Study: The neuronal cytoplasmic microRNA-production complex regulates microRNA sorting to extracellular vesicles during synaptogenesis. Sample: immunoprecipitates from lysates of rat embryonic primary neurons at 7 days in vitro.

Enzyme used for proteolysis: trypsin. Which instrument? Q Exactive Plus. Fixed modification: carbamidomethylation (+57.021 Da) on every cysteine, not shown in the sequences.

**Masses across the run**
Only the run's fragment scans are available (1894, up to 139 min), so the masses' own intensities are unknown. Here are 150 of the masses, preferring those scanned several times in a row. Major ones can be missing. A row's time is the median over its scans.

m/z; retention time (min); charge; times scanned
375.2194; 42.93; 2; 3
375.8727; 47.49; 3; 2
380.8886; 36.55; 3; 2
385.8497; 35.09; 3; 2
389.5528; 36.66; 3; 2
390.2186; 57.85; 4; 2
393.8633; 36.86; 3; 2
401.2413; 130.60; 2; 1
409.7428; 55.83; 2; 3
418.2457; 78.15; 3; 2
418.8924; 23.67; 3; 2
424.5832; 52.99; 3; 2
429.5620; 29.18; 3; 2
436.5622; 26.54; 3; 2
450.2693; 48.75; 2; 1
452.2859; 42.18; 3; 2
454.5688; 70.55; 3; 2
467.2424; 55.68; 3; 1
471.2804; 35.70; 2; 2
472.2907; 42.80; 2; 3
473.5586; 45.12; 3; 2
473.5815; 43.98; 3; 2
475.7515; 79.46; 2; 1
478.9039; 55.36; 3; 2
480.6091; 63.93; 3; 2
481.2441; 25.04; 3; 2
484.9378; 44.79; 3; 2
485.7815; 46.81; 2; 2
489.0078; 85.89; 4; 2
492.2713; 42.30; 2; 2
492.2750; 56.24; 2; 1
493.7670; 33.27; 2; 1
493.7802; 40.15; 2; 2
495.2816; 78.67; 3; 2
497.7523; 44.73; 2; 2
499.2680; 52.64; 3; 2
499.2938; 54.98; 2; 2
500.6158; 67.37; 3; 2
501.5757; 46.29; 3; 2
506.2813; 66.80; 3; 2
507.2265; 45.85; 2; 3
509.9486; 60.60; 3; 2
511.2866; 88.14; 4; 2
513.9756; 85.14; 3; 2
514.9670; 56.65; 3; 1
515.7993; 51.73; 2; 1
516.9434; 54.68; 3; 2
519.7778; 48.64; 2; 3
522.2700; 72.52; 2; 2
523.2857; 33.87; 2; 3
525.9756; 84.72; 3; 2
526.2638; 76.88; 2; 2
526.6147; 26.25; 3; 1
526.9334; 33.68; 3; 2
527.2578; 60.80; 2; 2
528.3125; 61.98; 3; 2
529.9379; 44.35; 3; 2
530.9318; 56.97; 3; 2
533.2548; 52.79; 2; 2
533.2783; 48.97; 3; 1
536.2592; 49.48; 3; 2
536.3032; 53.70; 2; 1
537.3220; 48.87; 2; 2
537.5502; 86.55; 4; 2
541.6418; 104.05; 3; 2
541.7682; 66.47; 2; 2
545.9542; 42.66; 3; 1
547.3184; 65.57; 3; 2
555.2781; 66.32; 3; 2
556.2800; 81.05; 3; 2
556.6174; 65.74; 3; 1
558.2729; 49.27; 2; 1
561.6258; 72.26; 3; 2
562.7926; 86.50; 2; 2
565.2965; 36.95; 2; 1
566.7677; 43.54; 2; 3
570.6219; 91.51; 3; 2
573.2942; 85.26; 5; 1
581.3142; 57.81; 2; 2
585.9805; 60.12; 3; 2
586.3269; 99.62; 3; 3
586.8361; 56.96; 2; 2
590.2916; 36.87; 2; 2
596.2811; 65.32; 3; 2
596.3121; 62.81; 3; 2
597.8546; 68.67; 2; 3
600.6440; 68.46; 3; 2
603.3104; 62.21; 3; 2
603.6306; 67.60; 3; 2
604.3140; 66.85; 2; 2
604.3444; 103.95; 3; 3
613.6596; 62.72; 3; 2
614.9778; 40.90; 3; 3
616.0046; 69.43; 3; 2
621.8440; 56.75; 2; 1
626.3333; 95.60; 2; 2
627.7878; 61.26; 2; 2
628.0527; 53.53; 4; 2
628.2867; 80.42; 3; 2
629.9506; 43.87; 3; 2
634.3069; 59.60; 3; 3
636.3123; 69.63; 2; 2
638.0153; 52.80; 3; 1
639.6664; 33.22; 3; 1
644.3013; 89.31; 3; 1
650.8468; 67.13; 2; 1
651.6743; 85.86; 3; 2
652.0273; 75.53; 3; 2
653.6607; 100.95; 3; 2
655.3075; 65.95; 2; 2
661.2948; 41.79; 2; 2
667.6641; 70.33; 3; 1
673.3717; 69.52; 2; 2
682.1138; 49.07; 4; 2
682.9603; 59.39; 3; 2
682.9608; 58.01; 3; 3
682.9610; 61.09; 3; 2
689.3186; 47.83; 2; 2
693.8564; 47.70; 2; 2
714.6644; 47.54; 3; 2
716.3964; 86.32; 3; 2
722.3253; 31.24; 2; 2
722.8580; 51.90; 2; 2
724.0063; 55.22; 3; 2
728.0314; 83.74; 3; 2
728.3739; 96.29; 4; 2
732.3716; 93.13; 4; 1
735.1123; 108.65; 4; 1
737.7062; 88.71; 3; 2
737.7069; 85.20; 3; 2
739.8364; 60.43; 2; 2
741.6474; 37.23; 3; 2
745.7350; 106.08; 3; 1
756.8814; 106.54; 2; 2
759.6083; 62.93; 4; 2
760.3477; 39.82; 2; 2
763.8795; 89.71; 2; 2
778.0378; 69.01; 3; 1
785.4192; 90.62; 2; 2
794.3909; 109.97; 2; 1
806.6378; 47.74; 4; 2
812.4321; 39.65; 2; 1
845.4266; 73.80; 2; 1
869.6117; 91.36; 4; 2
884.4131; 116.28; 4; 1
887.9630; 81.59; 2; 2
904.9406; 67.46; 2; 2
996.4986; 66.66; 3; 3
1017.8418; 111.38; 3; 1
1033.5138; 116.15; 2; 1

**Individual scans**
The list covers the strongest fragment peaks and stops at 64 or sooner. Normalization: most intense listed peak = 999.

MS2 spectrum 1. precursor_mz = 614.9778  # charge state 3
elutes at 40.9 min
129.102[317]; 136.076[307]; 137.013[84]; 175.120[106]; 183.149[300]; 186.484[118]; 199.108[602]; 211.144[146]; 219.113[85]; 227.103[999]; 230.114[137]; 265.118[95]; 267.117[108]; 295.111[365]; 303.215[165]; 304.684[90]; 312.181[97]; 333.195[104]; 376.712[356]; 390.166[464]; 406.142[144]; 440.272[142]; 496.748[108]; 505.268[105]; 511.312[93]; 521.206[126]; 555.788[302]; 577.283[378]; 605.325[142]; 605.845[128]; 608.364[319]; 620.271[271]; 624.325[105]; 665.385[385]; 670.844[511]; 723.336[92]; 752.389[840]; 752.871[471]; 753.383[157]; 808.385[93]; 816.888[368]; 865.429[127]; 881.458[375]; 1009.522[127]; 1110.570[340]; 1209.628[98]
Possible peptides: {"LPEYMVTQESGPAHRK": 0.99}
From: RISC-loading complex subunit TARBP2 (Tarbp2, Q3SWU0)
Interpreted peaks: y2 (303.215), y3 (440.272), y4 (511.312), y5 (608.364), y5^2 (304.684), y6 (665.385), y6^2 (333.195), y7^2 (376.712), y8 (881.458), y9 (1009.522), y9^2 (505.268), y10 (1110.570), y10^2 (555.788), y11 (1209.628), y11^2 (605.325), y12^2 (670.844), y14^2 (816.888), y15^2 (865.429), y15^3 (577.283), b2 (211.144), y1-H2O (129.102), y9-NH3^2 (496.748), y14-NH3^2 (808.385), a2 (183.149), internal PE-CO (199.108), internal PE (227.103), internal TQ (230.114), internal YM-CO (267.117), internal YM (295.111), internal PEY (390.166), internal PEYM (521.206), imm(Y) (136.076)

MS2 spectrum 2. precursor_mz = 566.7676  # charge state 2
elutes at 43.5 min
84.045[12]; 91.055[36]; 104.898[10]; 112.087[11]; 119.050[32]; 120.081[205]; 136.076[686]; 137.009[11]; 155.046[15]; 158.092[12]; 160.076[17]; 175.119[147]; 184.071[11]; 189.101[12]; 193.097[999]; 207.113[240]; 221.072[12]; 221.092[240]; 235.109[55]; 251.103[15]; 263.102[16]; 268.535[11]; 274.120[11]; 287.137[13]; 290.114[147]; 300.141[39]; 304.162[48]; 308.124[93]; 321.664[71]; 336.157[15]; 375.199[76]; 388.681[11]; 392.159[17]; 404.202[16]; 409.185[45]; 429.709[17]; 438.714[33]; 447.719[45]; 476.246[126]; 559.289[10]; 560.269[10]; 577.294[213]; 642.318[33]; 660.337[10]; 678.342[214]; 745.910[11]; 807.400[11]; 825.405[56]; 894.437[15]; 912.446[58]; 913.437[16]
Possible peptides: {"GYSFTTTAER": 0.99}
From: Actin, cytoplasmic 2 (Actg1, P63259) (or a close relative)
Interpreted peaks: y1 (175.119), y2 (304.162), y3 (375.199), y4 (476.246), y5 (577.294), y6 (678.342), y7 (825.405), y8 (912.446), b2 (221.092), b3 (308.124), y1-NH3 (158.092), y2-NH3 (287.137), y5-H2O (559.289), y5-NH3 (560.269), y6-H2O (660.337), y7-H2O (807.400), y7-H2O^2 (404.202), y8-H2O (894.437), y8-H2O^2 (447.719), b3-H2O (290.114), a2 (193.097), internal SF-CO (207.113), internal SF (235.109), internal YS (251.103), internal SFT (336.157), imm(E-H2O) (84.045), imm(R-NH3) (112.087), imm(F) (120.081), imm(Y) (136.076)

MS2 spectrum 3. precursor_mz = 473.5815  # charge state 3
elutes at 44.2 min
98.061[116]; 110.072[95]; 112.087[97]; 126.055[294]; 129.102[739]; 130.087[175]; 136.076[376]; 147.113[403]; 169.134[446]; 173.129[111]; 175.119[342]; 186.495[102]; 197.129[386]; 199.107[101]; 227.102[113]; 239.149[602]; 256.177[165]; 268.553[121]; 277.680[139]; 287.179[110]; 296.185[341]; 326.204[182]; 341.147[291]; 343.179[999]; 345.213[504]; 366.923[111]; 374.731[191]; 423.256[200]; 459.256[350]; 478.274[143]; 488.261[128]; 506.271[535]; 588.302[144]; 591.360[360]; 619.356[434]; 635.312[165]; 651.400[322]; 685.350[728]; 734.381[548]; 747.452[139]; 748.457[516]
Possible peptides: {"VRYSLDPENPTK": 0.99}
From: Large ribosomal subunit protein uL22 (Rpl17, P24049)
Interpreted peaks: y1 (147.113), y3 (345.213), y4 (459.256), y5 (588.302), y6 (685.350), y6^2 (343.179), b2 (256.177), b4 (506.271), b5 (619.356), b6 (734.381), y1-H2O (129.102), y1-NH3 (130.087), b2-NH3 (239.149), b4-H2O (488.261), a4 (478.274), a5 (591.360), internal PT (199.107), internal PE (227.102), internal PEN (341.147), imm(R-NH3) (112.087), imm(Y) (136.076)

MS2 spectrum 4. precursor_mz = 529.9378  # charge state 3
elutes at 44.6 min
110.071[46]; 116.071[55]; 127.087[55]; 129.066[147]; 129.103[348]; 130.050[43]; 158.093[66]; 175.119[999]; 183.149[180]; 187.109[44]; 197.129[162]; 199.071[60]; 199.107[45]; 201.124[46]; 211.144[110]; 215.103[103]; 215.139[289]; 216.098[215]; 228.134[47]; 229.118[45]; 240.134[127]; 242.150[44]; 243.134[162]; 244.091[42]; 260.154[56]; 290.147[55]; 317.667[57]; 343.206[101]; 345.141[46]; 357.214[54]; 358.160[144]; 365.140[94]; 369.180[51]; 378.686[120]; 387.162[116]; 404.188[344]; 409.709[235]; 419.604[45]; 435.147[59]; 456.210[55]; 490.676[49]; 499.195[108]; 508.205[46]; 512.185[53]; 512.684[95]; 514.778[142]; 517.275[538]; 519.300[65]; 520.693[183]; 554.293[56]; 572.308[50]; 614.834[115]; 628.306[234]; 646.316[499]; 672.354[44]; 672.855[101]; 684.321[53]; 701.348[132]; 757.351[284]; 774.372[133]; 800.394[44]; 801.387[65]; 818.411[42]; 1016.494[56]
Possible peptides: {"TNEKVELQELNDR": 0.99}
From: Vimentin (Vim, P31000) (or a close relative)
Interpreted peaks: y1 (175.119), y2 (290.147), y3 (404.188), y4 (517.275), y5 (646.316), y6 (774.372), y8 (1016.494), b2 (216.098), b3 (345.141), b5 (572.308), b6 (701.348), y1-NH3 (158.093), y3-NH3 (387.162), y5-H2O (628.306), y6-NH3 (757.351), y6-H2O^2 (378.686), b2-NH3 (199.071), b4-NH3 (456.210), b5-H2O (554.293), b6-NH3 (684.321), internal VE-CO (201.124), internal EL-CO (215.139), internal LN (228.134), internal VE (229.118), internal LQ (242.150), internal EL (243.134), internal NE (244.091), internal EKV (357.214)

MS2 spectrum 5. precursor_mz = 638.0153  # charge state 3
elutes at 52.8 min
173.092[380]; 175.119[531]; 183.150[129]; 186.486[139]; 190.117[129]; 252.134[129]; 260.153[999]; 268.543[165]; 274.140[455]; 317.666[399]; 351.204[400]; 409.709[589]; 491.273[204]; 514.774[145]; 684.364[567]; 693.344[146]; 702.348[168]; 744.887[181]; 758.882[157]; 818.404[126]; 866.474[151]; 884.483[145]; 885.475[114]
Possible peptides: {"IGRIEDVTPIPSDSTRR": 0.90}
From: Small ribosomal subunit protein uS11 (Rps14, P13471)
Interpreted peaks: y1 (175.119), y4^2 (260.153), y5^2 (317.666), y7 (818.404), y7^2 (409.709), y9^2 (514.774), b6 (684.364), b8 (884.483), b9^2 (491.273), b8-H2O (866.474)

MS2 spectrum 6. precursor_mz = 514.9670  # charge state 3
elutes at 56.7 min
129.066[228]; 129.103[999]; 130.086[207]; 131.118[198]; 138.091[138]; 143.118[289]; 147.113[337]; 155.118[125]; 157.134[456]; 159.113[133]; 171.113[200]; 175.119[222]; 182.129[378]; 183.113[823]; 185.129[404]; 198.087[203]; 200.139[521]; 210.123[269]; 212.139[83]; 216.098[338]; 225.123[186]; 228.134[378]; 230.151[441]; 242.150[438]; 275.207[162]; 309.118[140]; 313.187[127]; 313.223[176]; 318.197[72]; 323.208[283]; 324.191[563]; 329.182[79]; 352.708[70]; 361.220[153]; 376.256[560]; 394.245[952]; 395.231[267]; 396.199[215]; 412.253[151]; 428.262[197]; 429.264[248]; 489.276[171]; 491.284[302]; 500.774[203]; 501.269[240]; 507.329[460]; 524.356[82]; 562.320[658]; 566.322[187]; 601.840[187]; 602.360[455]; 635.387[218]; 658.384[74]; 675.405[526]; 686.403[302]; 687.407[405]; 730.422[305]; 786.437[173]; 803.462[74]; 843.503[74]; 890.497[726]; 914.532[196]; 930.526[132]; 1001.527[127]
Possible peptides: {"QVLALQSQLADTKK": 0.99}
From: Myosin-10 (Myh10, Q9JLT0)
Interpreted peaks: y1 (147.113), y2 (275.207), y3 (376.256), y4 (491.284), y5 (562.320), y6 (675.405), y7 (803.462), y8 (890.497), y10^2 (566.322), y11^2 (601.840), y12^2 (658.384), b2 (228.134), b4 (412.253), y1-H2O (129.103), y1-NH3 (130.086), y7-NH3 (786.437), y9-NH3 (1001.527), y9-H2O^2 (500.774), y9-NH3^2 (501.269), b2-H2O (210.123), b3-H2O (323.208), b3-NH3 (324.191), b4-H2O (394.245), b4-NH3 (395.231), b5-H2O (507.329), b6-H2O (635.387), a2 (200.139), a3 (313.223), internal LA-CO (157.134), internal LA (185.129), internal QS-H2O (198.087), internal TK-H2O (212.139), internal QS (216.098), internal TK (230.151), internal LQ (242.150), internal ALQ (313.187), internal LQS (329.182)

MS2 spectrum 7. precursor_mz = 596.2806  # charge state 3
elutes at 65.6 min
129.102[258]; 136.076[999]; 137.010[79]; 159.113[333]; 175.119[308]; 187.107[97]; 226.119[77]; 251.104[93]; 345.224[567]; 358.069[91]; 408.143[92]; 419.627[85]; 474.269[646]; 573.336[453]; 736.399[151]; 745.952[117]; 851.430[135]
Possible peptides: {"NKDQGTYEDYVEGLR": 0.90}
From: Myosin light polypeptide 6 (Myl6, Q64119)
Interpreted peaks: y1 (175.119), y3 (345.224), y4 (474.269), y5 (573.336), y6 (736.399), y7 (851.430), b2-NH3 (226.119), internal YED (408.143), imm(Y) (136.076)

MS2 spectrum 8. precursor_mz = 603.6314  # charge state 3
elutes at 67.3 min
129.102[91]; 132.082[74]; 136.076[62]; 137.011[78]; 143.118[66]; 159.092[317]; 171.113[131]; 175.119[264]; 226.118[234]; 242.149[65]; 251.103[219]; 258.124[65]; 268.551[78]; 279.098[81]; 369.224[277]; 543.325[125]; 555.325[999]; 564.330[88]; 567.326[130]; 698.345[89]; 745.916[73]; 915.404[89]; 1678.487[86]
Possible peptides: {"VAAAPQVWAGCAEEPPR": 0.90}
From: Drebrin (Dbn1, Q07266)
Interpreted peaks: y1 (175.119), y3 (369.224), y6 (698.345), y8 (915.404), b2 (171.113), b3 (242.149), a2 (143.118), imm(W) (159.092)

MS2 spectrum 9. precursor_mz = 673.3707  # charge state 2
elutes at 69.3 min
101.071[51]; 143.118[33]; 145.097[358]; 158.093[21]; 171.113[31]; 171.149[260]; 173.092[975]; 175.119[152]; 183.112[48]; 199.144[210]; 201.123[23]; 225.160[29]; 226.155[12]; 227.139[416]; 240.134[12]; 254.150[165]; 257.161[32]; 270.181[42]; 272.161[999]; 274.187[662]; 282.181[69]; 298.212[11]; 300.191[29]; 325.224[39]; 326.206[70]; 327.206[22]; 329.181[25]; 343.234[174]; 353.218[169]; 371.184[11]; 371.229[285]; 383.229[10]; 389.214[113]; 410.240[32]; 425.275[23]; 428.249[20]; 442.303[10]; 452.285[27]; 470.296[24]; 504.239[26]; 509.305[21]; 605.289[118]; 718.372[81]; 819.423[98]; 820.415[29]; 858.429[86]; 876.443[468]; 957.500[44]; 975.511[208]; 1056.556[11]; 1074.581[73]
Possible peptides: {"TAVVVGTITDDVR": 0.99}
From: Large ribosomal subunit protein eL18 (Rpl18, P12001)
Interpreted peaks: y1 (175.119), y2 (274.187), y3 (389.214), y4 (504.239), y5 (605.289), y6 (718.372), y7 (819.423), y8 (876.443), y9 (975.511), y10 (1074.581), b2 (173.092), b3 (272.161), b4 (371.229), b5 (470.296), y1-NH3 (158.093), y2-NH3 (257.161), y8-H2O (858.429), y9-H2O (957.500), b3-H2O (254.150), b4-H2O (353.218), b5-H2O (452.285), b6-H2O (509.305), a2 (145.097), a4 (343.234), a5 (442.303), internal AV-CO (143.118), internal AV (171.113), internal VV-CO (171.149), internal VV (199.144), internal AVV (270.181), internal VVV (298.212)

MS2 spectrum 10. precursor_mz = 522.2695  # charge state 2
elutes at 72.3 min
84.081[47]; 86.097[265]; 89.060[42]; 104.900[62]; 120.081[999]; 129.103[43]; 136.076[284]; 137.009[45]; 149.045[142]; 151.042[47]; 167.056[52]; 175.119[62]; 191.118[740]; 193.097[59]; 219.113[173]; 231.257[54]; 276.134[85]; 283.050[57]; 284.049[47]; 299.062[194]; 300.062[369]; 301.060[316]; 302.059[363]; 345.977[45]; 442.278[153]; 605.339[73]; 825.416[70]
Possible peptides: {"AFGYYGPLR": 0.99}
From: Serine/arginine-rich splicing factor 3 (Srsf3, Q0ZFS8)
Interpreted peaks: y1 (175.119), y4 (442.278), y5 (605.339), y7 (825.416), b2 (219.113), b3 (276.134), a2 (191.118), imm(L/I) (86.097), imm(F) (120.081), imm(Y) (136.076)

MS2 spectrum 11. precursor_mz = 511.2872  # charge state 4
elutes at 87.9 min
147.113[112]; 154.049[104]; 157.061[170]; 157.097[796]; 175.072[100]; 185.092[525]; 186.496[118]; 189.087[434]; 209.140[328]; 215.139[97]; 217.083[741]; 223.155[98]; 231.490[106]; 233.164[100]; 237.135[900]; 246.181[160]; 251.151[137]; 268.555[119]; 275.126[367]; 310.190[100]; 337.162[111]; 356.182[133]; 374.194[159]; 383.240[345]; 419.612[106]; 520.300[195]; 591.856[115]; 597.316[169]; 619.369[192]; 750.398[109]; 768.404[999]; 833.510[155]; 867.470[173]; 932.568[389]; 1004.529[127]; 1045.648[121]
Possible peptides: {"SPSELFAQHIVTIVHHVK": 0.99}
From: Thyroid hormone receptor-associated protein 3 (Thrap3, Q5M7V8)
Interpreted peaks: y1 (147.113), y2 (246.181), y3 (383.240), y4 (520.300), y5 (619.369), y5^2 (310.190), y7 (833.510), y8 (932.568), y9 (1045.648), y10^2 (591.856), b2 (185.092), a2 (157.097), internal AQH (337.162), internal VHH (374.194)

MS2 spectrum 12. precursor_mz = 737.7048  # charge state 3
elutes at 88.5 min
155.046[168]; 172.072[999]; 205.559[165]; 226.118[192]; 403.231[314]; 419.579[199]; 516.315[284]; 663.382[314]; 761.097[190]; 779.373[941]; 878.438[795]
Possible peptides: {"LGEHNIDVLEGNEQFINAAK": 0.90}
From: Trypsin (P00761, Sus scrofa), a common contaminant
Interpreted peaks: y4 (403.231), y5 (516.315), y6 (663.382), b7 (779.373), b8 (878.438), internal GN (172.072)

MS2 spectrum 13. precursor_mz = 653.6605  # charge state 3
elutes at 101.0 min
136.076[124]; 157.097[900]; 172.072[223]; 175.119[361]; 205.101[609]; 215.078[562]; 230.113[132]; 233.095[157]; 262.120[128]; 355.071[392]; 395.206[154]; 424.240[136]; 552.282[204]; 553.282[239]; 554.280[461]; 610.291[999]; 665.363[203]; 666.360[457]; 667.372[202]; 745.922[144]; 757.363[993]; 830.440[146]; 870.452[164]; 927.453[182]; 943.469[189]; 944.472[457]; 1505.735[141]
Possible peptides: {"TMTQKELEQLFSQYGR": 0.90}
From: ELAV-like protein 4 (Elavl4, O09032) (or a close relative)
Interpreted peaks: y1 (175.119), y3 (395.206), y5 (610.291), y6 (757.363), y7 (870.452), b2 (233.095), b8-H2O (943.469), a2 (205.101), internal TQ (230.113), imm(Y) (136.076)

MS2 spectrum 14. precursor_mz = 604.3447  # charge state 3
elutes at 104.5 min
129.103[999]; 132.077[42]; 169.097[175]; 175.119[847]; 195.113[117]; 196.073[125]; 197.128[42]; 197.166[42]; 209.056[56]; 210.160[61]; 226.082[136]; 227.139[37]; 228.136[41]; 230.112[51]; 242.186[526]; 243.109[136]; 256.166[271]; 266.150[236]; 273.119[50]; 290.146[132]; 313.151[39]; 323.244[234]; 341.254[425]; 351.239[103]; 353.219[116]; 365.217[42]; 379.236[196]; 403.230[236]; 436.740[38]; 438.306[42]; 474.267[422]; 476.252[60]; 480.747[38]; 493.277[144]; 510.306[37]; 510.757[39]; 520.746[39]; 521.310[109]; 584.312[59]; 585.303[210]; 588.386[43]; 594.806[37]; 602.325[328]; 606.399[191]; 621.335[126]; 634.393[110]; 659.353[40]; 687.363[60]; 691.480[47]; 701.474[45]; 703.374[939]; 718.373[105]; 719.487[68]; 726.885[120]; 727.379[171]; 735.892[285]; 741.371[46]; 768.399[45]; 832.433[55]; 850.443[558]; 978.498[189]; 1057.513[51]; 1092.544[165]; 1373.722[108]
Possible peptides: {"LKVPPAINQFTQALDR": 0.99}
From: Large ribosomal subunit protein eL8 (Rpl7a, P62425)
Interpreted peaks: y1 (175.119), y2 (290.146), y3 (403.230), y4 (474.267), y5 (602.325), y6 (703.374), y7 (850.443), y8 (978.498), y9 (1092.544), y12 (1373.722), y12^2 (687.363), y13^2 (735.892), b2 (242.186), b3 (341.254), b4 (438.306), b6 (606.399), b7 (719.487), y2-NH3 (273.119), y5-H2O (584.312), y5-NH3 (585.303), y7-H2O (832.433), y8-H2O^2 (480.747), y10-NH3^2 (594.806), y13-H2O^2 (726.885), y13-NH3^2 (727.379), b3-H2O (323.244), b6-H2O (588.386), b7-H2O (701.474), b7-H2O^2 (351.239), internal PA (169.097), internal PP (195.113), internal VP (197.128), internal IN (228.136), internal TQ (230.112), internal NQ (243.109), internal PPA (266.150), internal VPPA (365.217), internal PPAI (379.236), internal PPAIN (493.277), internal PPAINQ (621.335)

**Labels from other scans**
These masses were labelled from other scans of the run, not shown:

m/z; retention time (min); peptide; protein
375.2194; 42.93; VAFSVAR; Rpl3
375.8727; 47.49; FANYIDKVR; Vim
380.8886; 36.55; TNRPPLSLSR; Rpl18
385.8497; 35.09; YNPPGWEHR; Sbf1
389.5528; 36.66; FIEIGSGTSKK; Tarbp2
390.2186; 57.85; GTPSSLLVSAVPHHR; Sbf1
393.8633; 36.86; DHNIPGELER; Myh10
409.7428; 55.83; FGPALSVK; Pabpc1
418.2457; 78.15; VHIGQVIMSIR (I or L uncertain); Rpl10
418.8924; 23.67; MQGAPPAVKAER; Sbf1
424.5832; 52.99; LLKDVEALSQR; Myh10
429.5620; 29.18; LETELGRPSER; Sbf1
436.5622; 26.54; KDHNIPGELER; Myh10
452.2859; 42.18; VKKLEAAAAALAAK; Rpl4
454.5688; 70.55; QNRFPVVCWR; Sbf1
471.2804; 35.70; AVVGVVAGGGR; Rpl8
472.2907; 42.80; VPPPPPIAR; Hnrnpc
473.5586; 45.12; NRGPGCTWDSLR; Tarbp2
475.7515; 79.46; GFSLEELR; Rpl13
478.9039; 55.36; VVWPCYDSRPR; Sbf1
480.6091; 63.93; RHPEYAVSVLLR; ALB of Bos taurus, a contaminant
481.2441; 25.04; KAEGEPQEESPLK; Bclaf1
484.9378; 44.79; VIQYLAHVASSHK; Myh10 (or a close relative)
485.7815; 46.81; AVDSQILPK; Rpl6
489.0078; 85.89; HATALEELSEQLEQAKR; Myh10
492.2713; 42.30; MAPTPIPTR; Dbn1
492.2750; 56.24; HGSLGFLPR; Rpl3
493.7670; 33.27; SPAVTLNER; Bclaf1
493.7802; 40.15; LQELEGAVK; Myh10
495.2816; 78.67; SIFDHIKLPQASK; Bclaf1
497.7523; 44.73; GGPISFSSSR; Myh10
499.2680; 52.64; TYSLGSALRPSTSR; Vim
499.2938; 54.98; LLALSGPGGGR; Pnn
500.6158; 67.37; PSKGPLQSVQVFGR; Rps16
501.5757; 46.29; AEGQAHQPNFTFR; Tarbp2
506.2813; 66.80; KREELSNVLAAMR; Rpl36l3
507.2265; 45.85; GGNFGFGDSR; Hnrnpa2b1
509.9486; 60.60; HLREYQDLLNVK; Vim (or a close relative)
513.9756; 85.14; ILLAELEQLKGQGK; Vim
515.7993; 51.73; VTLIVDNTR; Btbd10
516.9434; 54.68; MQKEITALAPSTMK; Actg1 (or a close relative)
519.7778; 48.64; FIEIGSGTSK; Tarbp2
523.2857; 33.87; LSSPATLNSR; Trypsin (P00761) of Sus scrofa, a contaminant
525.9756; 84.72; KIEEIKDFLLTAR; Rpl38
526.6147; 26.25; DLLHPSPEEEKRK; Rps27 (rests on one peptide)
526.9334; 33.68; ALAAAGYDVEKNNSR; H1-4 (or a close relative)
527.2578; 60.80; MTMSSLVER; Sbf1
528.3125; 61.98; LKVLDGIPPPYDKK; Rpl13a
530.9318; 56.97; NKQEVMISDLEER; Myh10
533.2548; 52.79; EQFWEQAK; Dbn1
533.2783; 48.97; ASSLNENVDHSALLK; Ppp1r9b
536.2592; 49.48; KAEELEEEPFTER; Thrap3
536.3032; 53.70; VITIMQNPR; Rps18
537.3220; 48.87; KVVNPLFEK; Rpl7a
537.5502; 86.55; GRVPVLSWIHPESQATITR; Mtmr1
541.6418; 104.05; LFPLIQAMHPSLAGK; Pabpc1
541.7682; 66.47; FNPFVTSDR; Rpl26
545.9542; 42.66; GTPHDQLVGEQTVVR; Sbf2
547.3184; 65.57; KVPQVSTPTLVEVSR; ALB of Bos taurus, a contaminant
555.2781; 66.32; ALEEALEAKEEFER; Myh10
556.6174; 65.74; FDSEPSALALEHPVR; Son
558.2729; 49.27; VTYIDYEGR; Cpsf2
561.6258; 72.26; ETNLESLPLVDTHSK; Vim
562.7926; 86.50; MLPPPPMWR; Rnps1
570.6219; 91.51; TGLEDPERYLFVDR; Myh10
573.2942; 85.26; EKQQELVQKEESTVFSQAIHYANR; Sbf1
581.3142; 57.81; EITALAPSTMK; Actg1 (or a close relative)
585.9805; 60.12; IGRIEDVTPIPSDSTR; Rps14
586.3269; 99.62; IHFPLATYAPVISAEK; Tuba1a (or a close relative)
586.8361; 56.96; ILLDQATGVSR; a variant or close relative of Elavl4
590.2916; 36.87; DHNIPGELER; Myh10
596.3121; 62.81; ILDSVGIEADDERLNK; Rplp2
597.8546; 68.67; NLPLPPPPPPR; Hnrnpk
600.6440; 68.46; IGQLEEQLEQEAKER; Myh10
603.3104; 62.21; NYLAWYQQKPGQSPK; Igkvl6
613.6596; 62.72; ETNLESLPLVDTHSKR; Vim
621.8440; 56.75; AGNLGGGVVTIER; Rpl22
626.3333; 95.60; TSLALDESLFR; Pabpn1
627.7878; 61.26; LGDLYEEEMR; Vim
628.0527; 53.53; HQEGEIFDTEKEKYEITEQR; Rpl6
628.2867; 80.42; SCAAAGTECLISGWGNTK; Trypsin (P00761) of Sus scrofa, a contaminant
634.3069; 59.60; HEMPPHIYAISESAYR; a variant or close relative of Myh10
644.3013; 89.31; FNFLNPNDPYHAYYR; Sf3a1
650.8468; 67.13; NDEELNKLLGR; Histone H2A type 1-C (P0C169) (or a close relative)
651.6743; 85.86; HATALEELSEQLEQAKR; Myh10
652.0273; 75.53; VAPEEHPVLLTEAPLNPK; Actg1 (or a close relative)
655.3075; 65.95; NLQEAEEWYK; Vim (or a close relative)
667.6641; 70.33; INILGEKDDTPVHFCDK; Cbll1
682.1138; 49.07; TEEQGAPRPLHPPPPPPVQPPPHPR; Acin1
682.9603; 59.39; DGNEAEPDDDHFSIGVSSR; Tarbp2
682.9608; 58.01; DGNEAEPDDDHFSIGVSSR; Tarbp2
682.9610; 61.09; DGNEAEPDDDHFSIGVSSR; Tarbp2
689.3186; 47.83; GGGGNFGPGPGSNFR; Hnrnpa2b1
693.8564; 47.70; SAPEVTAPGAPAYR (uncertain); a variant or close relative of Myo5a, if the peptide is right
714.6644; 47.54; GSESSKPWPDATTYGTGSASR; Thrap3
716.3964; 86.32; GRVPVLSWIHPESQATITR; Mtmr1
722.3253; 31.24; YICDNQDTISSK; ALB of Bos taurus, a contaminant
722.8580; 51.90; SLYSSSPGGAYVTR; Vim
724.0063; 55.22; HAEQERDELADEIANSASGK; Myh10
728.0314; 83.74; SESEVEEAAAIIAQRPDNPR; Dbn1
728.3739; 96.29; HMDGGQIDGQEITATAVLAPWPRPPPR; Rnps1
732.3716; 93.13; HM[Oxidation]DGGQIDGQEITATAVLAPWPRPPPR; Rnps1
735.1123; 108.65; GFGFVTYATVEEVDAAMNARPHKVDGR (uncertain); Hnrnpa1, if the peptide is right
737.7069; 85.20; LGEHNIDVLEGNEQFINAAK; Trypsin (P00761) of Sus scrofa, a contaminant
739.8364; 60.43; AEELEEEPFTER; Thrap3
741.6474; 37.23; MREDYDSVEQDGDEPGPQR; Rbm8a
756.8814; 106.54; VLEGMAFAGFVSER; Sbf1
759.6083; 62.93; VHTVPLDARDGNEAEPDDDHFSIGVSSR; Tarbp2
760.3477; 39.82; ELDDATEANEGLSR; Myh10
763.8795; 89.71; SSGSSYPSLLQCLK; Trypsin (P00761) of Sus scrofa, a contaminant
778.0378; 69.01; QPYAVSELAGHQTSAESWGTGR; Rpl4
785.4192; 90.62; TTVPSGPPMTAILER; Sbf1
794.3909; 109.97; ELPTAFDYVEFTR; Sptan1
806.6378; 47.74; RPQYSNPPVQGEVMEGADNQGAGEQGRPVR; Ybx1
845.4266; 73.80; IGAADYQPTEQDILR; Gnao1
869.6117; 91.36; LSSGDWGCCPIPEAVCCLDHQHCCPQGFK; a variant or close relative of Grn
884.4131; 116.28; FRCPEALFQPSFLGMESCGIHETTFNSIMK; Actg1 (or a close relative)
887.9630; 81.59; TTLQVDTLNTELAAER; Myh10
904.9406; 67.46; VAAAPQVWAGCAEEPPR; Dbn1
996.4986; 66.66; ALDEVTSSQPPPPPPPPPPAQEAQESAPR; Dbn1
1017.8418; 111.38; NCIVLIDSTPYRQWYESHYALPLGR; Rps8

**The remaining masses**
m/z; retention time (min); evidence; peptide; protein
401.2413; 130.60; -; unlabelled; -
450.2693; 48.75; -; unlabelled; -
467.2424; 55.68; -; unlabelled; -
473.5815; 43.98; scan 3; VRYSLDPENPTK; Rpl17
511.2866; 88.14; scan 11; SPSELFAQHIVTIVHHVK; Thrap3
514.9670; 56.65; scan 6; QVLALQSQLADTKK; Myh10
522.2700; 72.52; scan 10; AFGYYGPLR; Srsf3
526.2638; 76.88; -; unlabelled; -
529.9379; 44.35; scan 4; TNEKVELQELNDR; Vim (or a close relative)
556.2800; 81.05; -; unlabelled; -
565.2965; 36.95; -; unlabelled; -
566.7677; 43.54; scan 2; GYSFTTTAER; Actg1 (or a close relative)
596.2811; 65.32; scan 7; NKDQGTYEDYVEGLR; Myl6
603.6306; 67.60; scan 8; VAAAPQVWAGCAEEPPR; Dbn1
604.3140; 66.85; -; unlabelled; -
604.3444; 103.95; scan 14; LKVPPAINQFTQALDR; Rpl7a
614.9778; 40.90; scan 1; LPEYMVTQESGPAHRK; Tarbp2
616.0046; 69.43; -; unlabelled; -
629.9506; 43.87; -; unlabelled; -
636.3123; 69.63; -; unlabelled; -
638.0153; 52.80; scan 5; IGRIEDVTPIPSDSTRR; Rps14
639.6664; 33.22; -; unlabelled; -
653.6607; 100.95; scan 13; TMTQKELEQLFSQYGR; Elavl4 (or a close relative)
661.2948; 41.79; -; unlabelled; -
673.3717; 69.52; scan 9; TAVVVGTITDDVR; Rpl18
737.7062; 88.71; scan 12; LGEHNIDVLEGNEQFINAAK; Trypsin (P00761) of Sus scrofa, a contaminant
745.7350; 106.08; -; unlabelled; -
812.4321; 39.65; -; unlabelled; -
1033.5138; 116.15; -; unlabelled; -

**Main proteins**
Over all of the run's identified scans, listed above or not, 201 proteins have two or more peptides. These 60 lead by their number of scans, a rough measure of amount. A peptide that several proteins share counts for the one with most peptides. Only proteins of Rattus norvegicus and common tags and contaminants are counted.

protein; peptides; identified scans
Myosin-10 (Myh10, Q9JLT0); 86; 124
SET binding factor 1 (Sbf1, M0RAP5); 57; 74
Vimentin (Vim, P31000); 30; 49
Actin, cytoplasmic 2 (Actg1, P63259) (or a close relative); 17; 44
Trypsin (P00761, Sus scrofa), a common contaminant; 10; 40
Drebrin (Dbn1, Q07266); 23; 39
RISC-loading complex subunit TARBP2 (Tarbp2, Q3SWU0); 17; 36
Mitochondrial fission regulator 2 (Bclaf1, A0A0G2K1G0); 23; 26
Thyroid hormone receptor-associated protein 3 (Thrap3, Q5M7V8); 18; 26
Polyadenylate-binding protein 1 (Pabpc1, Q9EPH8); 17; 25
Albumin (ALB, P02769, Bos taurus), a common contaminant; 18; 24
Unconventional myosin-Va (Myo5a, Q9QYF3); 20; 22
Endoribonuclease Dicer (Dicer1, A6JER2); 17; 20
Zinc finger CCCH type containing 13 (Zc3h13, E9PSN4); 16; 20
phosphatidylinositol-3,5-bisphosphate 3-phosphatase (Mtmr1, A0A8I5Y1D5); 13; 19
Tubulin beta-2B chain (Tubb2b, Q3KRE8); 17; 17
Large ribosomal subunit protein uL3 (Rpl3, P21531); 11; 16
Heterogeneous nuclear ribonucleoproteins A2/B1 (Hnrnpa2b1, A7VJC2); 10; 16
Tubulin alpha-1A chain (Tuba1a, P68370) (or a close relative); 10; 14
Large ribosomal subunit protein eL6 (Rpl6, P21533); 8; 13
Twinkle mtDNA helicase (Twnk, A0ABK0LFN5); 11; 12
Small ribosomal subunit protein eS8 (Rps8, P62243); 10; 12
Large ribosomal subunit protein eL8 (Rpl7a, P62425); 9; 12
Apoptotic chromatin condensation inducer in the nucleus (Acin1, E9PST5); 9; 12
Large ribosomal subunit protein uL4 (Rpl4, P50878); 9; 10
Large ribosomal subunit protein eL13 (Rpl13, P41123); 8; 10
ELAV-like protein 4 (Elavl4, O09032); 8; 10
Large ribosomal subunit protein eL18 (Rpl18, P12001); 6; 10
Myosin light polypeptide 6 (Myl6, Q64119); 8; 9
Large ribosomal subunit protein uL13 (Rpl13a, P35427); 7; 9
Large ribosomal subunit protein uL16 (Rpl10, Q6PDV7); 6; 9
Histone H1.4 (H1-4, P15865); 6; 9
Serine/arginine repetitive matrix 2 (Srrm2, A0A8I6A2Y2); 8; 8
SET binding factor 2 (Sbf2, A0A8I6A009); 8; 8
Heterogeneous nuclear ribonucleoprotein H (Hnrnph1, Q8VHV7); 7; 8
Large ribosomal subunit protein uL2 (Rpl8, P62919); 7; 8
Heat shock cognate 71 kDa protein (Hspa8, P63018); 7; 8
Serine/threonine-protein kinase PRP4 homolog (Prp4k, Q5RKH1); 7; 8
Large ribosomal subunit protein uL30 (Rpl7, P05426); 7; 8
Small ribosomal subunit protein uS17 (Rps11, P62282); 7; 8
Large ribosomal subunit protein uL1 (Rpl10a, P62907); 6; 8
Large ribosomal subunit protein uL24 (Rpl26, P12749); 6; 8
Y-box-binding protein 1 (Ybx1, P62961); 6; 8
Pinin (Pnn, D3ZAY8); 6; 8
Pre-mRNA-splicing regulator WTAP (Wtap, A0A8I5XW36); 6; 8
Histone H2A type 1-C (P0C169) (or a close relative); 5; 8
RNA-binding protein with serine-rich domain 1 (Rnps1, Q6AYK1); 4; 8
Heterogeneous nuclear ribonucleoprotein M (Hnrnpm, Q62826); 7; 7
Microtubule-associated protein 1B (Map1b, P15205); 7; 7
Neurabin-2 (Ppp1r9b, O35274); 7; 7
Eukaryotic initiation factor 4A-III (Eif4a3, Q3B8Q2); 7; 7
Small ribosomal subunit protein eS4 (Rps4x, P62703); 7; 7
Spectrin alpha chain, non-erythrocytic 1 (Sptan1, P16086); 7; 7
Large ribosomal subunit protein uL22 (Rpl17, P24049); 6; 7
Small ribosomal subunit protein eS19 (Rps19, P17074); 6; 7
Transformer-2 protein homolog beta (Tra2b, P62997); 6; 7
Splicing factor 3b, subunit 2 (Predicted), isoform CRA_a (Sf3b2, A6HZ38); 6; 7
Tubulin beta-3 chain (Tubb3, Q4QRB4); 5; 7
Small ribosomal subunit protein uS9 (Rps16, P62250); 5; 7
Small ribosomal subunit protein uS3 (Rps3, P62909); 6; 6